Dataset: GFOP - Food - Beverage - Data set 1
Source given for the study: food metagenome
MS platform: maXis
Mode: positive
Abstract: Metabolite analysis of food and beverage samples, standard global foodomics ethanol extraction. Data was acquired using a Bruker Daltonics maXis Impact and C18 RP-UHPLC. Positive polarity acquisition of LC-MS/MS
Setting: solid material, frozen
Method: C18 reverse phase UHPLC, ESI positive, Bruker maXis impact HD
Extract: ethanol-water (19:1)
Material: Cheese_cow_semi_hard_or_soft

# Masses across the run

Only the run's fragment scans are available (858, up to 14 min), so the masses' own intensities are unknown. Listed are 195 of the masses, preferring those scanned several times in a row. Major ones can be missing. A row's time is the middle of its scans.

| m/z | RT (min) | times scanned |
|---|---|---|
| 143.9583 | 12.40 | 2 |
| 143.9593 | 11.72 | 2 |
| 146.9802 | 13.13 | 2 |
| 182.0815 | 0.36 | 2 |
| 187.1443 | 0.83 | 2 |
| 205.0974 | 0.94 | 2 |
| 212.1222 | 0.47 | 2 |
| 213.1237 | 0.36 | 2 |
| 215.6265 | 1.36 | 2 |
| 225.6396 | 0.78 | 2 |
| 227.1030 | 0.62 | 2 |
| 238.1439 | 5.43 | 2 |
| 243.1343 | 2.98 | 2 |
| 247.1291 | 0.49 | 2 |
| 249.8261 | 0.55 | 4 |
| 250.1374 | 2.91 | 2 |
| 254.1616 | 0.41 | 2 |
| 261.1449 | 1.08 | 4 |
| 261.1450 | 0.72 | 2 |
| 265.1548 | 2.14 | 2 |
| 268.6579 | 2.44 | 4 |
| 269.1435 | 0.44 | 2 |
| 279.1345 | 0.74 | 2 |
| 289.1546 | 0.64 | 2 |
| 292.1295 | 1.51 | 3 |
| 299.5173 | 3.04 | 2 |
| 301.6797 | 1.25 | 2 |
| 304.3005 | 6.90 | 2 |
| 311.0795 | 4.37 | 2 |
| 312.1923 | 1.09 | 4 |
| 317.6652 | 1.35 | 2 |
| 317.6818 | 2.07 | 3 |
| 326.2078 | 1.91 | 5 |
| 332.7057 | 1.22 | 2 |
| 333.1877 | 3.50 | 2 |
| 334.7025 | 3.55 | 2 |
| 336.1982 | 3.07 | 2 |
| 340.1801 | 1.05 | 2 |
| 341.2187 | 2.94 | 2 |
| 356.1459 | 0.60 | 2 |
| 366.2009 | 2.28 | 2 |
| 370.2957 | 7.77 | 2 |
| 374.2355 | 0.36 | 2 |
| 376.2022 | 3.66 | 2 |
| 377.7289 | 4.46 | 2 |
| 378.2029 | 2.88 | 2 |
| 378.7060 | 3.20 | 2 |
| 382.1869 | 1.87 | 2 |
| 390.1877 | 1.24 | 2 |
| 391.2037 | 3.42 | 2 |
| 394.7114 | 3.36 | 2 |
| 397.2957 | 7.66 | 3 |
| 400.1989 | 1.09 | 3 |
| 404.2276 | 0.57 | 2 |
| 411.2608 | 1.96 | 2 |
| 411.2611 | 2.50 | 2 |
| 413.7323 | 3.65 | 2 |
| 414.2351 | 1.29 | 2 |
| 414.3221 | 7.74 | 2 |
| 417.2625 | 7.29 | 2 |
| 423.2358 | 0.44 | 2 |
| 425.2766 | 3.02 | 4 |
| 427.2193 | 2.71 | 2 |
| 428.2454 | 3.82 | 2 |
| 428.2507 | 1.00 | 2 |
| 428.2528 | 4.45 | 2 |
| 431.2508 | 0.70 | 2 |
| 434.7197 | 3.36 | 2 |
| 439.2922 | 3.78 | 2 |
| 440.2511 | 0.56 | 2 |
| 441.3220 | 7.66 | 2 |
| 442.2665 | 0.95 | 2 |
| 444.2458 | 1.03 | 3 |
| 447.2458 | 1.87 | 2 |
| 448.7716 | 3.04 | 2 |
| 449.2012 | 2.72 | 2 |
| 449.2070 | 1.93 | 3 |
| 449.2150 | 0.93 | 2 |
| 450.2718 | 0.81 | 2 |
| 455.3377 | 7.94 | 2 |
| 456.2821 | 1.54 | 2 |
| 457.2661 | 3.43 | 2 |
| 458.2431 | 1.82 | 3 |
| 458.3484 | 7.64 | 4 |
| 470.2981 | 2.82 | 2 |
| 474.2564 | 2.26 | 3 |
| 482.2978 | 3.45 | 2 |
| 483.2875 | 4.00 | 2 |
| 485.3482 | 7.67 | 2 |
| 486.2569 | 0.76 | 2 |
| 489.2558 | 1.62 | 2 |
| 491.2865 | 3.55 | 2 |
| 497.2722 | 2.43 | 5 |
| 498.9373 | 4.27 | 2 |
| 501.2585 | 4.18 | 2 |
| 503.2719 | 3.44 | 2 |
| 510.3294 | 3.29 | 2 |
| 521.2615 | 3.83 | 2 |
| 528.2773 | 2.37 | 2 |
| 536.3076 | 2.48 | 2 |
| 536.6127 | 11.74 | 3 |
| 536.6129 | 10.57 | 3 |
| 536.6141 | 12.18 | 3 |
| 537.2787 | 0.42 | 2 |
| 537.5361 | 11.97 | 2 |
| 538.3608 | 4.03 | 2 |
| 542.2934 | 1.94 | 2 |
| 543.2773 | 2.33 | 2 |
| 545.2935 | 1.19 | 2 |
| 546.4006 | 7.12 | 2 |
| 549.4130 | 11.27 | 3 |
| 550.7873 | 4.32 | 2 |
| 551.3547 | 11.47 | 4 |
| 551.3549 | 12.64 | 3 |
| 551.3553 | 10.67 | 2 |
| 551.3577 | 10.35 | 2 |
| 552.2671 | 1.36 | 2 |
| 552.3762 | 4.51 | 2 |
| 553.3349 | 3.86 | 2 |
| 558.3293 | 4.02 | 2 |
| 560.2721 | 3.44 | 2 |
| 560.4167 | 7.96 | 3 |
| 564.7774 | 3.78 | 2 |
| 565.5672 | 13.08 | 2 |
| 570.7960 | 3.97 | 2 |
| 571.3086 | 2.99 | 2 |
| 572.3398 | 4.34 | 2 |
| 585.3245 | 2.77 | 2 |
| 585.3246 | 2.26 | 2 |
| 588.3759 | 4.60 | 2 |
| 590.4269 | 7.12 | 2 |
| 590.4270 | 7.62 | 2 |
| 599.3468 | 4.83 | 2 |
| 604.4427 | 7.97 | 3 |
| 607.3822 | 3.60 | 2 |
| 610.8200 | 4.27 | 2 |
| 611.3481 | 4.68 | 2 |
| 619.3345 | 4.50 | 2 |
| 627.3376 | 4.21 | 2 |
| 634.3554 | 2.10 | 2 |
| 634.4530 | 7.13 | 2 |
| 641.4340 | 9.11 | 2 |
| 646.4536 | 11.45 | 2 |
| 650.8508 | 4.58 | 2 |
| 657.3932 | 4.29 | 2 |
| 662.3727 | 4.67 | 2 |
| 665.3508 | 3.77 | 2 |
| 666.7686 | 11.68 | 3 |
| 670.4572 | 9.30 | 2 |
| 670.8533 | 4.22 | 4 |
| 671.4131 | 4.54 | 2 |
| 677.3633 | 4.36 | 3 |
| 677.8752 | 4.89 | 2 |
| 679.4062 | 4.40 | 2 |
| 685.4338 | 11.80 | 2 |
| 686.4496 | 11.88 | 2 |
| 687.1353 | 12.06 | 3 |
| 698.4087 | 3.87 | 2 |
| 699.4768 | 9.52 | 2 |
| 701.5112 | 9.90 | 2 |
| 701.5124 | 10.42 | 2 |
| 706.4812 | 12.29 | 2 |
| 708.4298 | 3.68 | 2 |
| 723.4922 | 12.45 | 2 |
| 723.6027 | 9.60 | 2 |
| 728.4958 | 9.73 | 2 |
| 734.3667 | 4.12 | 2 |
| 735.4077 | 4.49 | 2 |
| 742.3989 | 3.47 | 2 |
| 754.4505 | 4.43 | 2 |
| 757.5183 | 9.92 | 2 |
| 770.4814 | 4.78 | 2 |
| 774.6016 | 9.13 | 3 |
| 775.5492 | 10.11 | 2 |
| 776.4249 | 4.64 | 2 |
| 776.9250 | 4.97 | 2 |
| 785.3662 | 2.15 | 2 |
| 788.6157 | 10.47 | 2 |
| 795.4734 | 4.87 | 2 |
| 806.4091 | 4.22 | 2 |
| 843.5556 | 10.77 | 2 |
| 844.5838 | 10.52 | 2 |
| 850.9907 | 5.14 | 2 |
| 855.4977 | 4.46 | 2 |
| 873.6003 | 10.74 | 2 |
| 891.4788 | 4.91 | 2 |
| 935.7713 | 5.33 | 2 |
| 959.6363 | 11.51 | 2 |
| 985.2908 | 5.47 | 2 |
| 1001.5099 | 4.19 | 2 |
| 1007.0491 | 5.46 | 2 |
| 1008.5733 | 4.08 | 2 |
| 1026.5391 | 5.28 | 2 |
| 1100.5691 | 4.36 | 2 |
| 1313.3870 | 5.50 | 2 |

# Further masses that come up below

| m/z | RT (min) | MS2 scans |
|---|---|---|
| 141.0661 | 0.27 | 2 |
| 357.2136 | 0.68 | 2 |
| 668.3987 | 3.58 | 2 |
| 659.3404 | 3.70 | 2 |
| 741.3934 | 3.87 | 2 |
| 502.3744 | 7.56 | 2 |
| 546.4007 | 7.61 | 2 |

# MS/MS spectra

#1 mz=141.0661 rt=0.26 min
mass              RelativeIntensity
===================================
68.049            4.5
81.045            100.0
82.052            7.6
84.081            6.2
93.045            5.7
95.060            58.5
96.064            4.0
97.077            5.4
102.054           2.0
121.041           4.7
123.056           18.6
Likely imidazole propionate, O=C(O)CCc1c[nH]cn1 (C6H8N2O2, [M+H]+). Likely class: Azoles.
Peaks: 68.049 = C4H6N+; 81.045 = C4H5N2+; 93.045 = C5H5N2+; 95.060 = C5H7N2+; 97.077 = C5H9N2+; 123.056 = C6H7N2O+
Structure candidates for C6H8N2O2 [M+H]+, most likely first: imidazole propionate, O=C(O)CCc1c[nH]cn1 0.71; not listed 0.29

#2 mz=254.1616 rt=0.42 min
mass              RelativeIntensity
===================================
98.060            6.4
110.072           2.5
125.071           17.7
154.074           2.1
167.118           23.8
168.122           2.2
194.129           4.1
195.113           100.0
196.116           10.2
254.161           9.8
[M+H]+ of C11H19N5O2; a weak lead is Verpacamide A, NC(N)=NCCCC1NC(=O)C2CCCN2C1=O or something close to it. Likely class: Carboxylic acids and derivatives.
Peaks: 98.060 = C5H8NO+; 125.071 = C6H9N2O+; 167.118 = C9H15N2O+; 194.129 = C10H16N3O+; 195.113 = C10H15N2O2+; 254.161 = C11H20N5O2+ (precursor)

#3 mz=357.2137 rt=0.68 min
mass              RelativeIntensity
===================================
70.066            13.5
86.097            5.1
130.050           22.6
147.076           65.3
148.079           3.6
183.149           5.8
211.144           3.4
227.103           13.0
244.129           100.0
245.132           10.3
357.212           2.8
[M+H]+ of C16H28N4O5; a weak lead is Ile-Pro-Gln, CCC(C)C(N)C(=O)N1CCCC1C(=O)NC(CCC(N)=O)C(=O)O or something close to it.
Peaks: 70.066 = C4H8N+; 86.097 = C5H12N+; 130.050 = C5H8NO3+; 147.076 = C5H11N2O3+; 183.149 = C10H19N2O+; 227.103 = C10H15N2O4+; 244.129 = C10H18N3O4+; 357.212 = C16H29N4O5+ (precursor)
Structure candidates for C16H28N4O5 [M+H]+, most likely first: Ile-Pro-Gln, CCC(C)C(N)C(=O)N1CCCC1C(=O)NC(CCC(N)=O)C(=O)O 0.38; Leu-Pro-Gln, CC(C)CC(N)C(=O)N1CCCC1C(=O)NC(CCC(N)=O)C(=O)O 0.20; not listed 0.42

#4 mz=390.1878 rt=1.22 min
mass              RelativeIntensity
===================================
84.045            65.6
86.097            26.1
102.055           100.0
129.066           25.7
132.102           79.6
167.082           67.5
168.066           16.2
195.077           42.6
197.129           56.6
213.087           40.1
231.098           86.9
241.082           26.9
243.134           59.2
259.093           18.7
[M+H]+ of C16H27N3O8; a weak lead is Glu-Glu-Ile, CCC(C)C(NC(=O)C(CCC(=O)O)NC(=O)C(N)CCC(=O)O)C(=O)O or something close to it.
Peaks: 84.045 = C4H6NO+; 86.097 = C5H12N+; 102.055 = C4H8NO2+; 129.066 = C5H9N2O2+; 132.102 = C6H14NO2+; 167.082 = C8H11N2O2+; 168.066 = C8H10NO3+; 195.077 = C9H11N2O3+; 197.129 = C10H17N2O2+; 213.087 = C9H13N2O4+; 231.098 = C9H15N2O5+; 241.082 = C10H13N2O5+; 243.134 = C11H19N2O4+; 259.093 = C10H15N2O6+

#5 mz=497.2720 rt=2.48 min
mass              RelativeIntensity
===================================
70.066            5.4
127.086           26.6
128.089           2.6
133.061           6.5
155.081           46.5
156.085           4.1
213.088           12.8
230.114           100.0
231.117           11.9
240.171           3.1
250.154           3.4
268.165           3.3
[M+H]+ of C22H36N6O7; a weak lead is CCC(C)C(NC(=O)C1CCCN1C(=O)CN)C(=O)N1CCCC1C(=O)NC(CC(N)=O)C(=O)O or something close to it. Likely class: Polypeptides.
Peaks: 127.086 = C6H11N2O+; 133.061 = C4H9N2O3+; 155.081 = C7H11N2O2+; 230.114 = C9H16N3O4+

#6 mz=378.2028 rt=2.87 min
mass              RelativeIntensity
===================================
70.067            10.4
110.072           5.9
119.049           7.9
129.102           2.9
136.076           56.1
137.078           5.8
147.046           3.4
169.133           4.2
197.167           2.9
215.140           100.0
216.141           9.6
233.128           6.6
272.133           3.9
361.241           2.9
[M+H]+ of C19H27N3O5; a weak lead is Tyr-Pro-Val, CC(C)C(NC(=O)C1CCCN1C(=O)C(N)Cc1ccc(O)cc1)C(=O)O or something close to it. Likely class: Carboxylic acids and derivatives.
Peaks: 110.072 = C5H8N3+; 119.049 = C8H7O+; 136.076 = C8H10NO+; 169.133 = C9H17N2O+; 215.140 = C10H19N2O3+; 233.128 = C13H17N2O2+

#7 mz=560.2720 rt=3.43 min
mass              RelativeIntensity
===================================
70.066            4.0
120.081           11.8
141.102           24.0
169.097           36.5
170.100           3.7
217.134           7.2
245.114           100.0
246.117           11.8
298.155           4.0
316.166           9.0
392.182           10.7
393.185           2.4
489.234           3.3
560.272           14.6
Likely CC(N)C(=O)N1CCCC1C(=O)NC(Cc1ccccc1)C(=O)N1CCCC1C(=O)NC(CCC(=O)O)C(=O)O or a close isomer (C27H37N5O8, [M+H]+). Likely class: Polypeptides.
Peaks: 70.066 = C4H8N+; 120.081 = C8H10N+; 141.102 = C7H13N2O+; 169.097 = C8H13N2O2+; 217.134 = C13H17N2O+; 245.114 = C10H17N2O5+; 316.166 = C17H22N3O3+; 392.182 = C19H26N3O6+; 560.272 = C27H38N5O8+ (precursor)

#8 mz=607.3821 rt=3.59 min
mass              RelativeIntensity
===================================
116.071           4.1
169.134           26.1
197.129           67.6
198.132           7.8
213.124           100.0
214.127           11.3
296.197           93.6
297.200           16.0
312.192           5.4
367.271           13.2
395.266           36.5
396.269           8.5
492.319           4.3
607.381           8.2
[M+H]+ of C30H50N6O7; a weak lead is CC(C)C(NC(=O)C1CCCN1)C(=O)NC(C(=O)NC(C(=O)N1CCCC1C(=O)N1CCCC1C(=O)O)C(C)C)C(C)C or something close to it. Likely class: Polypeptides.
Peaks: 116.071 = C5H10NO2+; 169.134 = C9H17N2O+; 197.129 = C10H17N2O2+; 213.124 = C10H17N2O3+; 296.197 = C15H26N3O3+; 312.192 = C15H26N3O4+; 367.271 = C19H35N4O3+; 395.266 = C20H35N4O4+; 492.319 = C25H42N5O5+; 607.381 = C30H51N6O7+ (precursor)

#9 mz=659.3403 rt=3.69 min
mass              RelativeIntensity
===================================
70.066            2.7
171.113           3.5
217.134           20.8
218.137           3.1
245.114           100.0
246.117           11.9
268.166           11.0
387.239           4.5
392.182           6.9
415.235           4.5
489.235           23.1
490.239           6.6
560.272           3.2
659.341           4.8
Likely CC(NC(=O)C(N)C(C)C)C(=O)N1CCCC1C(=O)NC(Cc1ccccc1)C(=O)N1CCCC1C(=O)NC(CCC(=O)O)C(=O)O or a close isomer (C32H46N6O9, [M+H]+).
Peaks: 217.134 = C13H17N2O+; 245.114 = C11H13N6O+; 268.166 = C13H22N3O3+; 387.239 = C21H31N4O3+; 392.182 = C19H26N3O6+; 415.235 = C22H31N4O4+; 489.235 = C24H33N4O7+; 659.341 = C32H47N6O9+ (precursor)

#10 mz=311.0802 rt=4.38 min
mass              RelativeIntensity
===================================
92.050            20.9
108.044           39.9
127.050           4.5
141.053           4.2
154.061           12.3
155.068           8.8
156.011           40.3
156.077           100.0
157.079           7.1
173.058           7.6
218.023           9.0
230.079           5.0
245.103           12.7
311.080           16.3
Likely Sulfadimethoxine, COc1cc(NS(=O)(=O)c2ccc(N)cc2)nc(OC)n1 (C12H14N4O4S, [M+H]+).
Peaks: 92.050 = C6H6N+; 108.044 = C6H6NO+; 127.050 = C5H7N2O2+; 154.061 = C6H8N3O2+; 156.011 = C6H6NO2S+; 156.077 = C6H10N3O2+; 218.023 = C6H8N3O4S+; 245.103 = C12H13N4O2+; 311.080 = C12H15N4O4S+ (precursor)
Structure candidates for C12H14N4O4S [M+H]+, most likely first: Sulfadimethoxine, COc1cc(NS(=O)(=O)c2ccc(N)cc2)nc(OC)n1 0.79; sulphamoprine, COc1cc(OC)nc(NS(=O)(=O)c2ccc(N)cc2)n1 0.09; Sulfadoxine, COc1ncnc(NS(=O)(=O)c2ccc(N)cc2)c1OC 0.05; not listed 0.07

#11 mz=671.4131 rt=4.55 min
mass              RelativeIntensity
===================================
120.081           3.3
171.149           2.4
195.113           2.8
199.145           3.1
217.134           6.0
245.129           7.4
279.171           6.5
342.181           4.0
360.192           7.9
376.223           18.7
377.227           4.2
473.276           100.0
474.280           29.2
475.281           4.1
[M+H]+ of C35H54N6O7; a weak lead is CC(C)CC(NC(=O)C(Cc1ccccc1)NC(=O)C1CCCN1C(=O)C1CCCN1C(=O)C(NC(=O)C(N)C(C)C)C(C)C)C(=O)O or something close to it. Likely class: Polypeptides.
Peaks: 217.134 = C13H17N2O+; 245.129 = C14H17N2O2+; 279.171 = C15H23N2O3+; 360.192 = C19H26N3O4+; 376.223 = C20H30N3O4+; 473.276 = C25H37N4O5+

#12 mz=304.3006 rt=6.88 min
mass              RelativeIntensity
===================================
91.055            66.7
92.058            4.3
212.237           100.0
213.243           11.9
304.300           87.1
Benzododecinium, CCCCCCCCCCCC[N+](C)(C)Cc1ccccc1 or a close isomer (C21H38N, [M]+). Likely class: Benzene and substituted derivatives.
Peaks: 91.055 = C7H7+; 212.237 = C14H30N+; 304.300 = C21H38N+ (precursor)

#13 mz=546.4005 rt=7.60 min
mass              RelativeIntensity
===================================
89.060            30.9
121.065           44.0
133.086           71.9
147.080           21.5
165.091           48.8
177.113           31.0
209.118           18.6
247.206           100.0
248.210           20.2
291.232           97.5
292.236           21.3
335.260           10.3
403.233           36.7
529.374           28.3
[M+NH4]+ of C29H52O8; a weak lead is CCCCCCCCCc1ccc(OCCOCCOCCOCCOCCOCCOCCO)cc1 or something close to it. Likely class: Benzene and substituted derivatives.
Peaks: 121.065 = C8H9O+; 147.080 = C10H11O+; 165.091 = C10H13O2+; 209.118 = C12H17O3+; 247.206 = C17H27O+; 291.232 = C19H31O2+; 403.233 = C20H35O8+; 529.374 = C29H53O8+
Structure candidates for C29H52O8 [M+NH4]+, most likely first: CCCCCCCCCc1ccc(OCCOCCOCCOCCOCCOCCOCCO)cc1 0.22; CCCCCCC(C)(C)c1ccc(OCCOCCOCCOCCOCCOCCOCCO)cc1 0.18; not listed 0.60

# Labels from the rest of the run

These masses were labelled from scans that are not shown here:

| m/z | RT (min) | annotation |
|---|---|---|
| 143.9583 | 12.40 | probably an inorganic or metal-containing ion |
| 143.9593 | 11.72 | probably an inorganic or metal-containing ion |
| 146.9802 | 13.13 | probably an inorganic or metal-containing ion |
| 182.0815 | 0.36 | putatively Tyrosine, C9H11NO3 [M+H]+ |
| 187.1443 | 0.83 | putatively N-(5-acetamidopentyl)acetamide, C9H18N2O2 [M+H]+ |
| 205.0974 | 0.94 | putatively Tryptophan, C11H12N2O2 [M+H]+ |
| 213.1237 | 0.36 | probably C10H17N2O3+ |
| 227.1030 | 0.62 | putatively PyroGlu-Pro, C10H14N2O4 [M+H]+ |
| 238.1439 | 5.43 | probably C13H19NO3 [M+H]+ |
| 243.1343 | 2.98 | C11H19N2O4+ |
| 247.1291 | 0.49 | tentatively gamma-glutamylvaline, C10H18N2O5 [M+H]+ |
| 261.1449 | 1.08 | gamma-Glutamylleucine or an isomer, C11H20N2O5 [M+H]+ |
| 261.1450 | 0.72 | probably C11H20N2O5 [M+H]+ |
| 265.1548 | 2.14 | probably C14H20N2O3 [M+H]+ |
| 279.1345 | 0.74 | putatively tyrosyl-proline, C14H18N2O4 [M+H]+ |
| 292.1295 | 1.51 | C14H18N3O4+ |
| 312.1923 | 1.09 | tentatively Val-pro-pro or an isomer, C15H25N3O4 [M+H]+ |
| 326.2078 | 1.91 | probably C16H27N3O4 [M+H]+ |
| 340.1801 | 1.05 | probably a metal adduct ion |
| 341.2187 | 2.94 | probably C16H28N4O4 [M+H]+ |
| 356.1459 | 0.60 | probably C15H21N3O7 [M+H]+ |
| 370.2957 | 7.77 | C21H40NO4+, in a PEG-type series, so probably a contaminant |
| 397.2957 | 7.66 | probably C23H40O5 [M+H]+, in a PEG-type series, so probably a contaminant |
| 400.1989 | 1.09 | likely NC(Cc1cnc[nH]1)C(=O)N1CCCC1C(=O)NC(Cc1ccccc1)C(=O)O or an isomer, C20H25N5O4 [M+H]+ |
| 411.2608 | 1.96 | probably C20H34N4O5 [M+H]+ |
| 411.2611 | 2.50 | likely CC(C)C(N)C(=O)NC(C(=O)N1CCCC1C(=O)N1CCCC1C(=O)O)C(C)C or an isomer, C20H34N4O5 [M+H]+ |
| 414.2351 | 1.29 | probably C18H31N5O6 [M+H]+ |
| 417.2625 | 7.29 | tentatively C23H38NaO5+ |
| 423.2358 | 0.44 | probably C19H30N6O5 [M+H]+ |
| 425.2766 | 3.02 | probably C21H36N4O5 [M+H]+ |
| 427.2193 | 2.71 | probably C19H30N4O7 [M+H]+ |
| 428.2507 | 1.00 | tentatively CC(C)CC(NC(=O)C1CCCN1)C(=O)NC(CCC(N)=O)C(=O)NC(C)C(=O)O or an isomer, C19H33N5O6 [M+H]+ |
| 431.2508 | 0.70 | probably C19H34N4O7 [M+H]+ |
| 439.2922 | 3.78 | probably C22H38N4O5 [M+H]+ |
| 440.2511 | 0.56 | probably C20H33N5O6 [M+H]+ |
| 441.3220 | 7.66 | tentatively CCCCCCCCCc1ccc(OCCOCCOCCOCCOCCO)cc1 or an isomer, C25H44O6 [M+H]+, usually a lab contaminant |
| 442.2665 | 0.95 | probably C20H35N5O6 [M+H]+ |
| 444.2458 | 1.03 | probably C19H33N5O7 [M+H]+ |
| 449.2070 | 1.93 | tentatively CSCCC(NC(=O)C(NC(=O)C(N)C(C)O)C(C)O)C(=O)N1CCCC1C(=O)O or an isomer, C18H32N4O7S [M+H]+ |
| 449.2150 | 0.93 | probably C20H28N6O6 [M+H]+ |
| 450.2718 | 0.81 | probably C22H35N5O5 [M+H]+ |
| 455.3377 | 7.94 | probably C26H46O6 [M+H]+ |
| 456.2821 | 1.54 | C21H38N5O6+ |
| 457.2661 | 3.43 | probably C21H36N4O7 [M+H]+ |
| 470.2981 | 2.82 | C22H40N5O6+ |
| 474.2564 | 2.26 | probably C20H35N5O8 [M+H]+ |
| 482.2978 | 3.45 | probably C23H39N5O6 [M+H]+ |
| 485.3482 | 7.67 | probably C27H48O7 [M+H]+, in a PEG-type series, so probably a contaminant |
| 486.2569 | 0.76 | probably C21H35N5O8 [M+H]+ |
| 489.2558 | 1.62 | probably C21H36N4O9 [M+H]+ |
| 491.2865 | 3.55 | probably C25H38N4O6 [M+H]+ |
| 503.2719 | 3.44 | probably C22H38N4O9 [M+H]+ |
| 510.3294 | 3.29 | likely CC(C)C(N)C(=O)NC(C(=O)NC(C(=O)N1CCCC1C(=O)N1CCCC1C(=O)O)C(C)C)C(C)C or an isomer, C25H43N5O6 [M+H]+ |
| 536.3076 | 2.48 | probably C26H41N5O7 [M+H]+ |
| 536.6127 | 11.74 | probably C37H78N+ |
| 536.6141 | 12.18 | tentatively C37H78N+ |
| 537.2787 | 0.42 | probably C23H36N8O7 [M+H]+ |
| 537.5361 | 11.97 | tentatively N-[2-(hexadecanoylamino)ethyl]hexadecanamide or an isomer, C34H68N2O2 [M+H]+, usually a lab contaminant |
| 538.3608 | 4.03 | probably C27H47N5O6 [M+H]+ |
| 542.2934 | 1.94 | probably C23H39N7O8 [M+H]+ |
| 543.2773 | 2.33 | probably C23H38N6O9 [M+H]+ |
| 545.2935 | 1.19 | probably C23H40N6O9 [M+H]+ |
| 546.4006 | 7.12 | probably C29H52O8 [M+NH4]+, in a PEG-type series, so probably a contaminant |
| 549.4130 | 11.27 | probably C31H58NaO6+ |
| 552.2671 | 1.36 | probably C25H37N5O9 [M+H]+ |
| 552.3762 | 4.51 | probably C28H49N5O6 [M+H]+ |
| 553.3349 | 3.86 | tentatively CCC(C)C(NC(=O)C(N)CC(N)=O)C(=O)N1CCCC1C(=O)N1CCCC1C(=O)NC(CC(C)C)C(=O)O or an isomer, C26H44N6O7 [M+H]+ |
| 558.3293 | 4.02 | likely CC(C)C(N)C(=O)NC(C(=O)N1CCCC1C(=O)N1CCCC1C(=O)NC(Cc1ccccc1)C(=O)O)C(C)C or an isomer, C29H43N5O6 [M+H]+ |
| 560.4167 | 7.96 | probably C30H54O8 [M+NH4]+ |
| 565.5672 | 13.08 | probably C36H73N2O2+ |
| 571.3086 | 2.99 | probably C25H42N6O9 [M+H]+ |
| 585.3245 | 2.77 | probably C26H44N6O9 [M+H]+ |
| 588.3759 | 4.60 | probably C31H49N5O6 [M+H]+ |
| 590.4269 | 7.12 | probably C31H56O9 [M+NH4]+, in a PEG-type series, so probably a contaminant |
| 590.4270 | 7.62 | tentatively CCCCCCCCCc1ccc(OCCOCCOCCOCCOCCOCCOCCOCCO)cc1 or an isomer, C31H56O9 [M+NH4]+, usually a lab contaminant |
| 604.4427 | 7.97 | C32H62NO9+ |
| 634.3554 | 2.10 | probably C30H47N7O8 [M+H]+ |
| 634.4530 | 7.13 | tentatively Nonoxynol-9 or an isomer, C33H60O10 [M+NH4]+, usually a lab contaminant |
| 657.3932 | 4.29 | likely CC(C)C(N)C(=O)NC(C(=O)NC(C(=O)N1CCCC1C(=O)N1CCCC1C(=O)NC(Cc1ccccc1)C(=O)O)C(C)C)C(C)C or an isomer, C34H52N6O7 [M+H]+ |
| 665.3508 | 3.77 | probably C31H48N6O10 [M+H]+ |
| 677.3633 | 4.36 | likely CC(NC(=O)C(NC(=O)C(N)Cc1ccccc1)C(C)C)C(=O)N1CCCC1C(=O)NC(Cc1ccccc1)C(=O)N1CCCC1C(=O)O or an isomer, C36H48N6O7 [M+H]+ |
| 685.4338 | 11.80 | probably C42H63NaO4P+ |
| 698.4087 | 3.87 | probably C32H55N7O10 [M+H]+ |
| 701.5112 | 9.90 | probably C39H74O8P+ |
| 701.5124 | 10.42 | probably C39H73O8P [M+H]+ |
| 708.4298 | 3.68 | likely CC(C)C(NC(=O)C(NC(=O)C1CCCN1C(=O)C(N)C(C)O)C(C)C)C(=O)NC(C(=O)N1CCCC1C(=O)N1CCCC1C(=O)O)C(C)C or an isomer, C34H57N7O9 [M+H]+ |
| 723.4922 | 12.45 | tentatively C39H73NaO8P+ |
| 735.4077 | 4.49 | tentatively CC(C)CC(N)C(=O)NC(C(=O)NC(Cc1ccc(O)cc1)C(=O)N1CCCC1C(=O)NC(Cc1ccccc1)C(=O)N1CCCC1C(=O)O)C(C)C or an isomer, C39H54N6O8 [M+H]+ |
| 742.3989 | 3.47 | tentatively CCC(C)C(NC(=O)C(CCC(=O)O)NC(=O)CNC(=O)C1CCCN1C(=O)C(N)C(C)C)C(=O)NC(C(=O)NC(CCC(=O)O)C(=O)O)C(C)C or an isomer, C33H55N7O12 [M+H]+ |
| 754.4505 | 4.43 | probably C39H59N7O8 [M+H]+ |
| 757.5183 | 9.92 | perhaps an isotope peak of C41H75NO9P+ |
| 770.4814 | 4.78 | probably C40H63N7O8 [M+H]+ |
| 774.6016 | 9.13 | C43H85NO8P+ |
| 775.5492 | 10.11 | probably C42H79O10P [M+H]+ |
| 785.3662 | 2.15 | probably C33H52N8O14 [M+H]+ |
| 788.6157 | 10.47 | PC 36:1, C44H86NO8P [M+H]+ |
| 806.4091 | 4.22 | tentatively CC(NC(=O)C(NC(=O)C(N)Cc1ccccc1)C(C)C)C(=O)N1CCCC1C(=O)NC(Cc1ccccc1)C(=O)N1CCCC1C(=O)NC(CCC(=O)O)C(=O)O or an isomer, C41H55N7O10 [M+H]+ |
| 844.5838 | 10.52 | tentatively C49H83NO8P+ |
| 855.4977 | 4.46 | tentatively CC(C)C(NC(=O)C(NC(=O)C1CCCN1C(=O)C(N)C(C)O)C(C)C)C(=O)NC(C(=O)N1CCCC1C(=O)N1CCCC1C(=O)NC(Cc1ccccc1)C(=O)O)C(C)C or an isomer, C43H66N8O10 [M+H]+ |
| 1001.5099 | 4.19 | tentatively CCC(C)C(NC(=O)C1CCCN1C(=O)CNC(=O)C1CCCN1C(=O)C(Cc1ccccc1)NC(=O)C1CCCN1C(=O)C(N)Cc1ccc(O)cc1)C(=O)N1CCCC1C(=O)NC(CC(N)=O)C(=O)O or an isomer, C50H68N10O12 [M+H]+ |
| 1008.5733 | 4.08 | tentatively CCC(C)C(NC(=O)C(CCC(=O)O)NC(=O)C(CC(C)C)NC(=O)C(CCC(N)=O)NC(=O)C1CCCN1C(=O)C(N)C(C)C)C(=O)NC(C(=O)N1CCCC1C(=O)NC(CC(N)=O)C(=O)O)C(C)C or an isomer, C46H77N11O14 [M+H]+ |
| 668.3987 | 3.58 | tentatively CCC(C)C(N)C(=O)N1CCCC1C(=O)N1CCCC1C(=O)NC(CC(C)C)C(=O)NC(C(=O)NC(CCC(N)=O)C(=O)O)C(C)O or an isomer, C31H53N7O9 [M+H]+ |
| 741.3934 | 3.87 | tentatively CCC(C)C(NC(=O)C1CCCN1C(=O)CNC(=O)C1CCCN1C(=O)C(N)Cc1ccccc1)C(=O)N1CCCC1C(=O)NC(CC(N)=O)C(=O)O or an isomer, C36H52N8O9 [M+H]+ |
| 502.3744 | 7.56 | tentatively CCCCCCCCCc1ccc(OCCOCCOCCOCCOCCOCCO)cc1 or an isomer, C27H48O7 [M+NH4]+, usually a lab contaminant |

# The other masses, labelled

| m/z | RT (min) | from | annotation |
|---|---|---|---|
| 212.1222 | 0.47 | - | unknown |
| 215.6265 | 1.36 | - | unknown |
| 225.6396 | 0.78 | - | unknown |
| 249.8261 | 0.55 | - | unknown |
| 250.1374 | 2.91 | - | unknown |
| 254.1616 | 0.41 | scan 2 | tentatively Verpacamide A or an isomer, C11H19N5O2 [M+H]+ |
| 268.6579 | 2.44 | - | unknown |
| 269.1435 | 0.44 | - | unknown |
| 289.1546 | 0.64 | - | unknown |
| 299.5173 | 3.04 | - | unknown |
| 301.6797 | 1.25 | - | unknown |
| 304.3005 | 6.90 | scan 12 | Benzododecinium or an isomer, C21H38N [M]+, usually a lab contaminant |
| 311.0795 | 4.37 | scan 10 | likely Sulfadimethoxine, C12H14N4O4S [M+H]+, often an added standard |
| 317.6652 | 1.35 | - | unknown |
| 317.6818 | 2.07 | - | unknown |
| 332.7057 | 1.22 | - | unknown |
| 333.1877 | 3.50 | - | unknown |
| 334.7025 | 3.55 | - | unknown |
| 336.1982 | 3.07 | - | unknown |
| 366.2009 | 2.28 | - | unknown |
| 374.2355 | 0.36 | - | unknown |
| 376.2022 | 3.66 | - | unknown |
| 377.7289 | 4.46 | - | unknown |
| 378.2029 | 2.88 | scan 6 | tentatively Tyr-Pro-Val or an isomer, C19H27N3O5 [M+H]+ |
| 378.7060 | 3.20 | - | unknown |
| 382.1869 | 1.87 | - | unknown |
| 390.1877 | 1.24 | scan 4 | tentatively Glu-Glu-Ile or an isomer, C16H27N3O8 [M+H]+ |
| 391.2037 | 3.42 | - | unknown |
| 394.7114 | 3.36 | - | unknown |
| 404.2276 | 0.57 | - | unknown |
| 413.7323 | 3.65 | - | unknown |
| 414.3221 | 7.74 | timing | probably [M+NH4]+ of the molecule that gives 397.2957 (C23H40O5), in a PEG-type series, so probably a contaminant |
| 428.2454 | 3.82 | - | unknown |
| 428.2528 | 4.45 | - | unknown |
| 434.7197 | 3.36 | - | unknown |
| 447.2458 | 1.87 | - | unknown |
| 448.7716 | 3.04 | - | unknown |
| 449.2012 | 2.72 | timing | probably [M+Na]+ of the molecule that gives 427.2193 (C19H30N4O7) |
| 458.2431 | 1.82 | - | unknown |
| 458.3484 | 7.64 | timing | probably [M+NH4]+ of the molecule that gives 441.3220 (tentatively CCCCCCCCCc1ccc(OCCOCCOCCOCCOCCO)cc1 or an isomer), usually a lab contaminant |
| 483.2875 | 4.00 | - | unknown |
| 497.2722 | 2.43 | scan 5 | tentatively CCC(C)C(NC(=O)C1CCCN1C(=O)CN)C(=O)N1CCCC1C(=O)NC(CC(N)=O)C(=O)O or an isomer, C22H36N6O7 [M+H]+ |
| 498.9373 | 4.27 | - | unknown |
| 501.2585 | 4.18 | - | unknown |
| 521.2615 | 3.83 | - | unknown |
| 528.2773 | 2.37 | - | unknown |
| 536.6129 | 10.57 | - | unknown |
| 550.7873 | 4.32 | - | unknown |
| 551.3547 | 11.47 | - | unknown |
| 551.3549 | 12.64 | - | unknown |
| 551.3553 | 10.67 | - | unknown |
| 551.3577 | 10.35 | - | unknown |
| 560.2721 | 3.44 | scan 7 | likely CC(N)C(=O)N1CCCC1C(=O)NC(Cc1ccccc1)C(=O)N1CCCC1C(=O)NC(CCC(=O)O)C(=O)O or an isomer, C27H37N5O8 [M+H]+ |
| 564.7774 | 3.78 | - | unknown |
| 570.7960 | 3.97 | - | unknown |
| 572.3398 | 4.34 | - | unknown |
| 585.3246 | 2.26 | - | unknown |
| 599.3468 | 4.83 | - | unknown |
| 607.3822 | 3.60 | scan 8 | tentatively CC(C)C(NC(=O)C1CCCN1)C(=O)NC(C(=O)NC(C(=O)N1CCCC1C(=O)N1CCCC1C(=O)O)C(C)C)C(C)C or an isomer, C30H50N6O7 [M+H]+ |
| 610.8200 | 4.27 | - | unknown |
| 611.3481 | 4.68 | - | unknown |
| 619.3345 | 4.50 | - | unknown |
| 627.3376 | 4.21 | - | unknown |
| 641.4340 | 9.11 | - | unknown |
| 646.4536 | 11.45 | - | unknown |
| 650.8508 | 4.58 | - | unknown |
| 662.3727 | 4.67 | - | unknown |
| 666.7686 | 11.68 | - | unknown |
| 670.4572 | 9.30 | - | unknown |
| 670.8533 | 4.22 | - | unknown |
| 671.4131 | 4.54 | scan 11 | tentatively CC(C)CC(NC(=O)C(Cc1ccccc1)NC(=O)C1CCCN1C(=O)C1CCCN1C(=O)C(NC(=O)C(N)C(C)C)C(C)C)C(=O)O or an isomer, C35H54N6O7 [M+H]+ |
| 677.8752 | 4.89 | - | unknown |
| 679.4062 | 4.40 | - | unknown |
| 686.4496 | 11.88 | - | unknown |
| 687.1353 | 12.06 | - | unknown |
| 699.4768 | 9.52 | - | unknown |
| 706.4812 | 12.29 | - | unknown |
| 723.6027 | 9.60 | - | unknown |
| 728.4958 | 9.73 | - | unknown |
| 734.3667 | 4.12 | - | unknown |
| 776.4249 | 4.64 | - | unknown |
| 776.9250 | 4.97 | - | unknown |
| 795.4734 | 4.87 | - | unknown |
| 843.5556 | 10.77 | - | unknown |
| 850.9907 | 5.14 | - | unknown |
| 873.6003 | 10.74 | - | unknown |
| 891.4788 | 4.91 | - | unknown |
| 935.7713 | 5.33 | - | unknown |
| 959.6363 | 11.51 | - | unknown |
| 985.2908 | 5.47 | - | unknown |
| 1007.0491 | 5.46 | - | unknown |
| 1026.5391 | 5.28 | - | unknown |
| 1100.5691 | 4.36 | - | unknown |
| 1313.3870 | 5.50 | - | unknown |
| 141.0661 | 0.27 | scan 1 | likely imidazole propionate, C6H8N2O2 [M+H]+ |
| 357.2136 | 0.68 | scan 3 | tentatively Ile-Pro-Gln or an isomer, C16H28N4O5 [M+H]+ |
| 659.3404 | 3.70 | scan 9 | likely CC(NC(=O)C(N)C(C)C)C(=O)N1CCCC1C(=O)NC(Cc1ccccc1)C(=O)N1CCCC1C(=O)NC(CCC(=O)O)C(=O)O or an isomer, C32H46N6O9 [M+H]+ |
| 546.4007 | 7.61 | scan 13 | tentatively CCCCCCCCCc1ccc(OCCOCCOCCOCCOCCOCCOCCO)cc1 or an isomer, C29H52O8 [M+NH4]+, usually a lab contaminant |

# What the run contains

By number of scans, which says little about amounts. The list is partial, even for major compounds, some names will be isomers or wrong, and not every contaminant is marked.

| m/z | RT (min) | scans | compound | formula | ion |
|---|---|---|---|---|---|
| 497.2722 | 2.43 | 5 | tentatively CCC(C)C(NC(=O)C1CCCN1C(=O)CN)C(=O)N1CCCC1C(=O)NC(CC(N)=O)C(=O)O or an isomer | C22H36N6O7 | [M+H]+ |
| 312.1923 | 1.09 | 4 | tentatively Val-pro-pro or an isomer | C15H25N3O4 | [M+H]+ |
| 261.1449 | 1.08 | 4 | gamma-Glutamylleucine or an isomer | C11H20N2O5 | [M+H]+ |
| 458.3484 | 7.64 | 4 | tentatively CCCCCCCCCc1ccc(OCCOCCOCCOCCOCCO)cc1 or an isomer, usually a lab contaminant | C25H44O6 | probably [M+NH4]+ |
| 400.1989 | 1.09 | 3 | likely NC(Cc1cnc[nH]1)C(=O)N1CCCC1C(=O)NC(Cc1ccccc1)C(=O)O or an isomer | C20H25N5O4 | [M+H]+ |
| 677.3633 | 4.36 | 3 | likely CC(NC(=O)C(NC(=O)C(N)Cc1ccccc1)C(C)C)C(=O)N1CCCC1C(=O)NC(Cc1ccccc1)C(=O)N1CCCC1C(=O)O or an isomer | C36H48N6O7 | [M+H]+ |
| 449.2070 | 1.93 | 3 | tentatively CSCCC(NC(=O)C(NC(=O)C(N)C(C)O)C(C)O)C(=O)N1CCCC1C(=O)O or an isomer | C18H32N4O7S | [M+H]+ |
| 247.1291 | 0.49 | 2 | tentatively gamma-glutamylvaline | C10H18N2O5 | [M+H]+ |
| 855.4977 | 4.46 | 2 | tentatively CC(C)C(NC(=O)C(NC(=O)C1CCCN1C(=O)C(N)C(C)O)C(C)C)C(=O)NC(C(=O)N1CCCC1C(=O)N1CCCC1C(=O)NC(Cc1ccccc1)C(=O)O)C(C)C or an isomer | C43H66N8O10 | [M+H]+ |
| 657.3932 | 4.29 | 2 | likely CC(C)C(N)C(=O)NC(C(=O)NC(C(=O)N1CCCC1C(=O)N1CCCC1C(=O)NC(Cc1ccccc1)C(=O)O)C(C)C)C(C)C or an isomer | C34H52N6O7 | [M+H]+ |
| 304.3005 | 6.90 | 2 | Benzododecinium or an isomer, usually a lab contaminant | C21H38N | [M]+ |
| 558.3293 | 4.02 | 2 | likely CC(C)C(N)C(=O)NC(C(=O)N1CCCC1C(=O)N1CCCC1C(=O)NC(Cc1ccccc1)C(=O)O)C(C)C or an isomer | C29H43N5O6 | [M+H]+ |
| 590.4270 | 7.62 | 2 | tentatively CCCCCCCCCc1ccc(OCCOCCOCCOCCOCCOCCOCCOCCO)cc1 or an isomer, usually a lab contaminant | C31H56O9 | [M+NH4]+ |
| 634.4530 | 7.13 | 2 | tentatively Nonoxynol-9 or an isomer, usually a lab contaminant | C33H60O10 | [M+NH4]+ |
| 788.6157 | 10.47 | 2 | PC 36:1 | C44H86NO8P | [M+H]+ |
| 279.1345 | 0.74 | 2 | putatively tyrosyl-proline | C14H18N2O4 | [M+H]+ |
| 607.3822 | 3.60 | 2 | tentatively CC(C)C(NC(=O)C1CCCN1)C(=O)NC(C(=O)NC(C(=O)N1CCCC1C(=O)N1CCCC1C(=O)O)C(C)C)C(C)C or an isomer | C30H50N6O7 | [M+H]+ |
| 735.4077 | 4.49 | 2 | tentatively CC(C)CC(N)C(=O)NC(C(=O)NC(Cc1ccc(O)cc1)C(=O)N1CCCC1C(=O)NC(Cc1ccccc1)C(=O)N1CCCC1C(=O)O)C(C)C or an isomer | C39H54N6O8 | [M+H]+ |
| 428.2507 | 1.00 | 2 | tentatively CC(C)CC(NC(=O)C1CCCN1)C(=O)NC(CCC(N)=O)C(=O)NC(C)C(=O)O or an isomer | C19H33N5O6 | [M+H]+ |
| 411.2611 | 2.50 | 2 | likely CC(C)C(N)C(=O)NC(C(=O)N1CCCC1C(=O)N1CCCC1C(=O)O)C(C)C or an isomer | C20H34N4O5 | [M+H]+ |
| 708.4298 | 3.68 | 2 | likely CC(C)C(NC(=O)C(NC(=O)C1CCCN1C(=O)C(N)C(C)O)C(C)C)C(=O)NC(C(=O)N1CCCC1C(=O)N1CCCC1C(=O)O)C(C)C or an isomer | C34H57N7O9 | [M+H]+ |
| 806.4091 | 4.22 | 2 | tentatively CC(NC(=O)C(NC(=O)C(N)Cc1ccccc1)C(C)C)C(=O)N1CCCC1C(=O)NC(Cc1ccccc1)C(=O)N1CCCC1C(=O)NC(CCC(=O)O)C(=O)O or an isomer | C41H55N7O10 | [M+H]+ |
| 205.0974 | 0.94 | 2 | putatively Tryptophan | C11H12N2O2 | [M+H]+ |
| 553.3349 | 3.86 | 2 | tentatively CCC(C)C(NC(=O)C(N)CC(N)=O)C(=O)N1CCCC1C(=O)N1CCCC1C(=O)NC(CC(C)C)C(=O)O or an isomer | C26H44N6O7 | [M+H]+ |
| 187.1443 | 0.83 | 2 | putatively N-(5-acetamidopentyl)acetamide | C9H18N2O2 | [M+H]+ |
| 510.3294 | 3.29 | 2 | likely CC(C)C(N)C(=O)NC(C(=O)NC(C(=O)N1CCCC1C(=O)N1CCCC1C(=O)O)C(C)C)C(C)C or an isomer | C25H43N5O6 | [M+H]+ |
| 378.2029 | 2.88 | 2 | tentatively Tyr-Pro-Val or an isomer | C19H27N3O5 | [M+H]+ |
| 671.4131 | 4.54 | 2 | tentatively CC(C)CC(NC(=O)C(Cc1ccccc1)NC(=O)C1CCCN1C(=O)C1CCCN1C(=O)C(NC(=O)C(N)C(C)C)C(C)C)C(=O)O or an isomer | C35H54N6O7 | [M+H]+ |
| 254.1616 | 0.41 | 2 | tentatively Verpacamide A or an isomer | C11H19N5O2 | [M+H]+ |
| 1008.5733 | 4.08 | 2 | tentatively CCC(C)C(NC(=O)C(CCC(=O)O)NC(=O)C(CC(C)C)NC(=O)C(CCC(N)=O)NC(=O)C1CCCN1C(=O)C(N)C(C)C)C(=O)NC(C(=O)N1CCCC1C(=O)NC(CC(N)=O)C(=O)O)C(C)C or an isomer | C46H77N11O14 | [M+H]+ |
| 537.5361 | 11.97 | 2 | tentatively N-[2-(hexadecanoylamino)ethyl]hexadecanamide or an isomer, usually a lab contaminant | C34H68N2O2 | [M+H]+ |
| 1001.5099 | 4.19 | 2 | tentatively CCC(C)C(NC(=O)C1CCCN1C(=O)CNC(=O)C1CCCN1C(=O)C(Cc1ccccc1)NC(=O)C1CCCN1C(=O)C(N)Cc1ccc(O)cc1)C(=O)N1CCCC1C(=O)NC(CC(N)=O)C(=O)O or an isomer | C50H68N10O12 | [M+H]+ |
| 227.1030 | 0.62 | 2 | putatively PyroGlu-Pro | C10H14N2O4 | [M+H]+ |
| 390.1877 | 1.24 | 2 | tentatively Glu-Glu-Ile or an isomer | C16H27N3O8 | [M+H]+ |
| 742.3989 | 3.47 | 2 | tentatively CCC(C)C(NC(=O)C(CCC(=O)O)NC(=O)CNC(=O)C1CCCN1C(=O)C(N)C(C)C)C(=O)NC(C(=O)NC(CCC(=O)O)C(=O)O)C(C)C or an isomer | C33H55N7O12 | [M+H]+ |
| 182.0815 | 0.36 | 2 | putatively Tyrosine | C9H11NO3 | [M+H]+ |
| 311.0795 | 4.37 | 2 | likely Sulfadimethoxine, often an added standard | C12H14N4O4S | [M+H]+ |
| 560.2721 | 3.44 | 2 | likely CC(N)C(=O)N1CCCC1C(=O)NC(Cc1ccccc1)C(=O)N1CCCC1C(=O)NC(CCC(=O)O)C(=O)O or an isomer | C27H37N5O8 | [M+H]+ |
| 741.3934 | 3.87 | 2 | tentatively CCC(C)C(NC(=O)C1CCCN1C(=O)CNC(=O)C1CCCN1C(=O)C(N)Cc1ccccc1)C(=O)N1CCCC1C(=O)NC(CC(N)=O)C(=O)O or an isomer | C36H52N8O9 | [M+H]+ |
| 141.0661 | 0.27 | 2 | likely imidazole propionate | C6H8N2O2 | [M+H]+ |
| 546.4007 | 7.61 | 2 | tentatively CCCCCCCCCc1ccc(OCCOCCOCCOCCOCCOCCOCCO)cc1 or an isomer, usually a lab contaminant | C29H52O8 | [M+NH4]+ |
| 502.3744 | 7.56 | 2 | tentatively CCCCCCCCCc1ccc(OCCOCCOCCOCCOCCOCCO)cc1 or an isomer, usually a lab contaminant | C27H48O7 | [M+NH4]+ |
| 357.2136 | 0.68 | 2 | tentatively Ile-Pro-Gln or an isomer | C16H28N4O5 | [M+H]+ |
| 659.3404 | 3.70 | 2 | likely CC(NC(=O)C(N)C(C)C)C(=O)N1CCCC1C(=O)NC(Cc1ccccc1)C(=O)N1CCCC1C(=O)NC(CCC(=O)O)C(=O)O or an isomer | C32H46N6O9 | [M+H]+ |
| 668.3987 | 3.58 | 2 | tentatively CCC(C)C(N)C(=O)N1CCCC1C(=O)N1CCCC1C(=O)NC(CC(C)C)C(=O)NC(C(=O)NC(CCC(N)=O)C(=O)O)C(C)O or an isomer | C31H53N7O9 | [M+H]+ |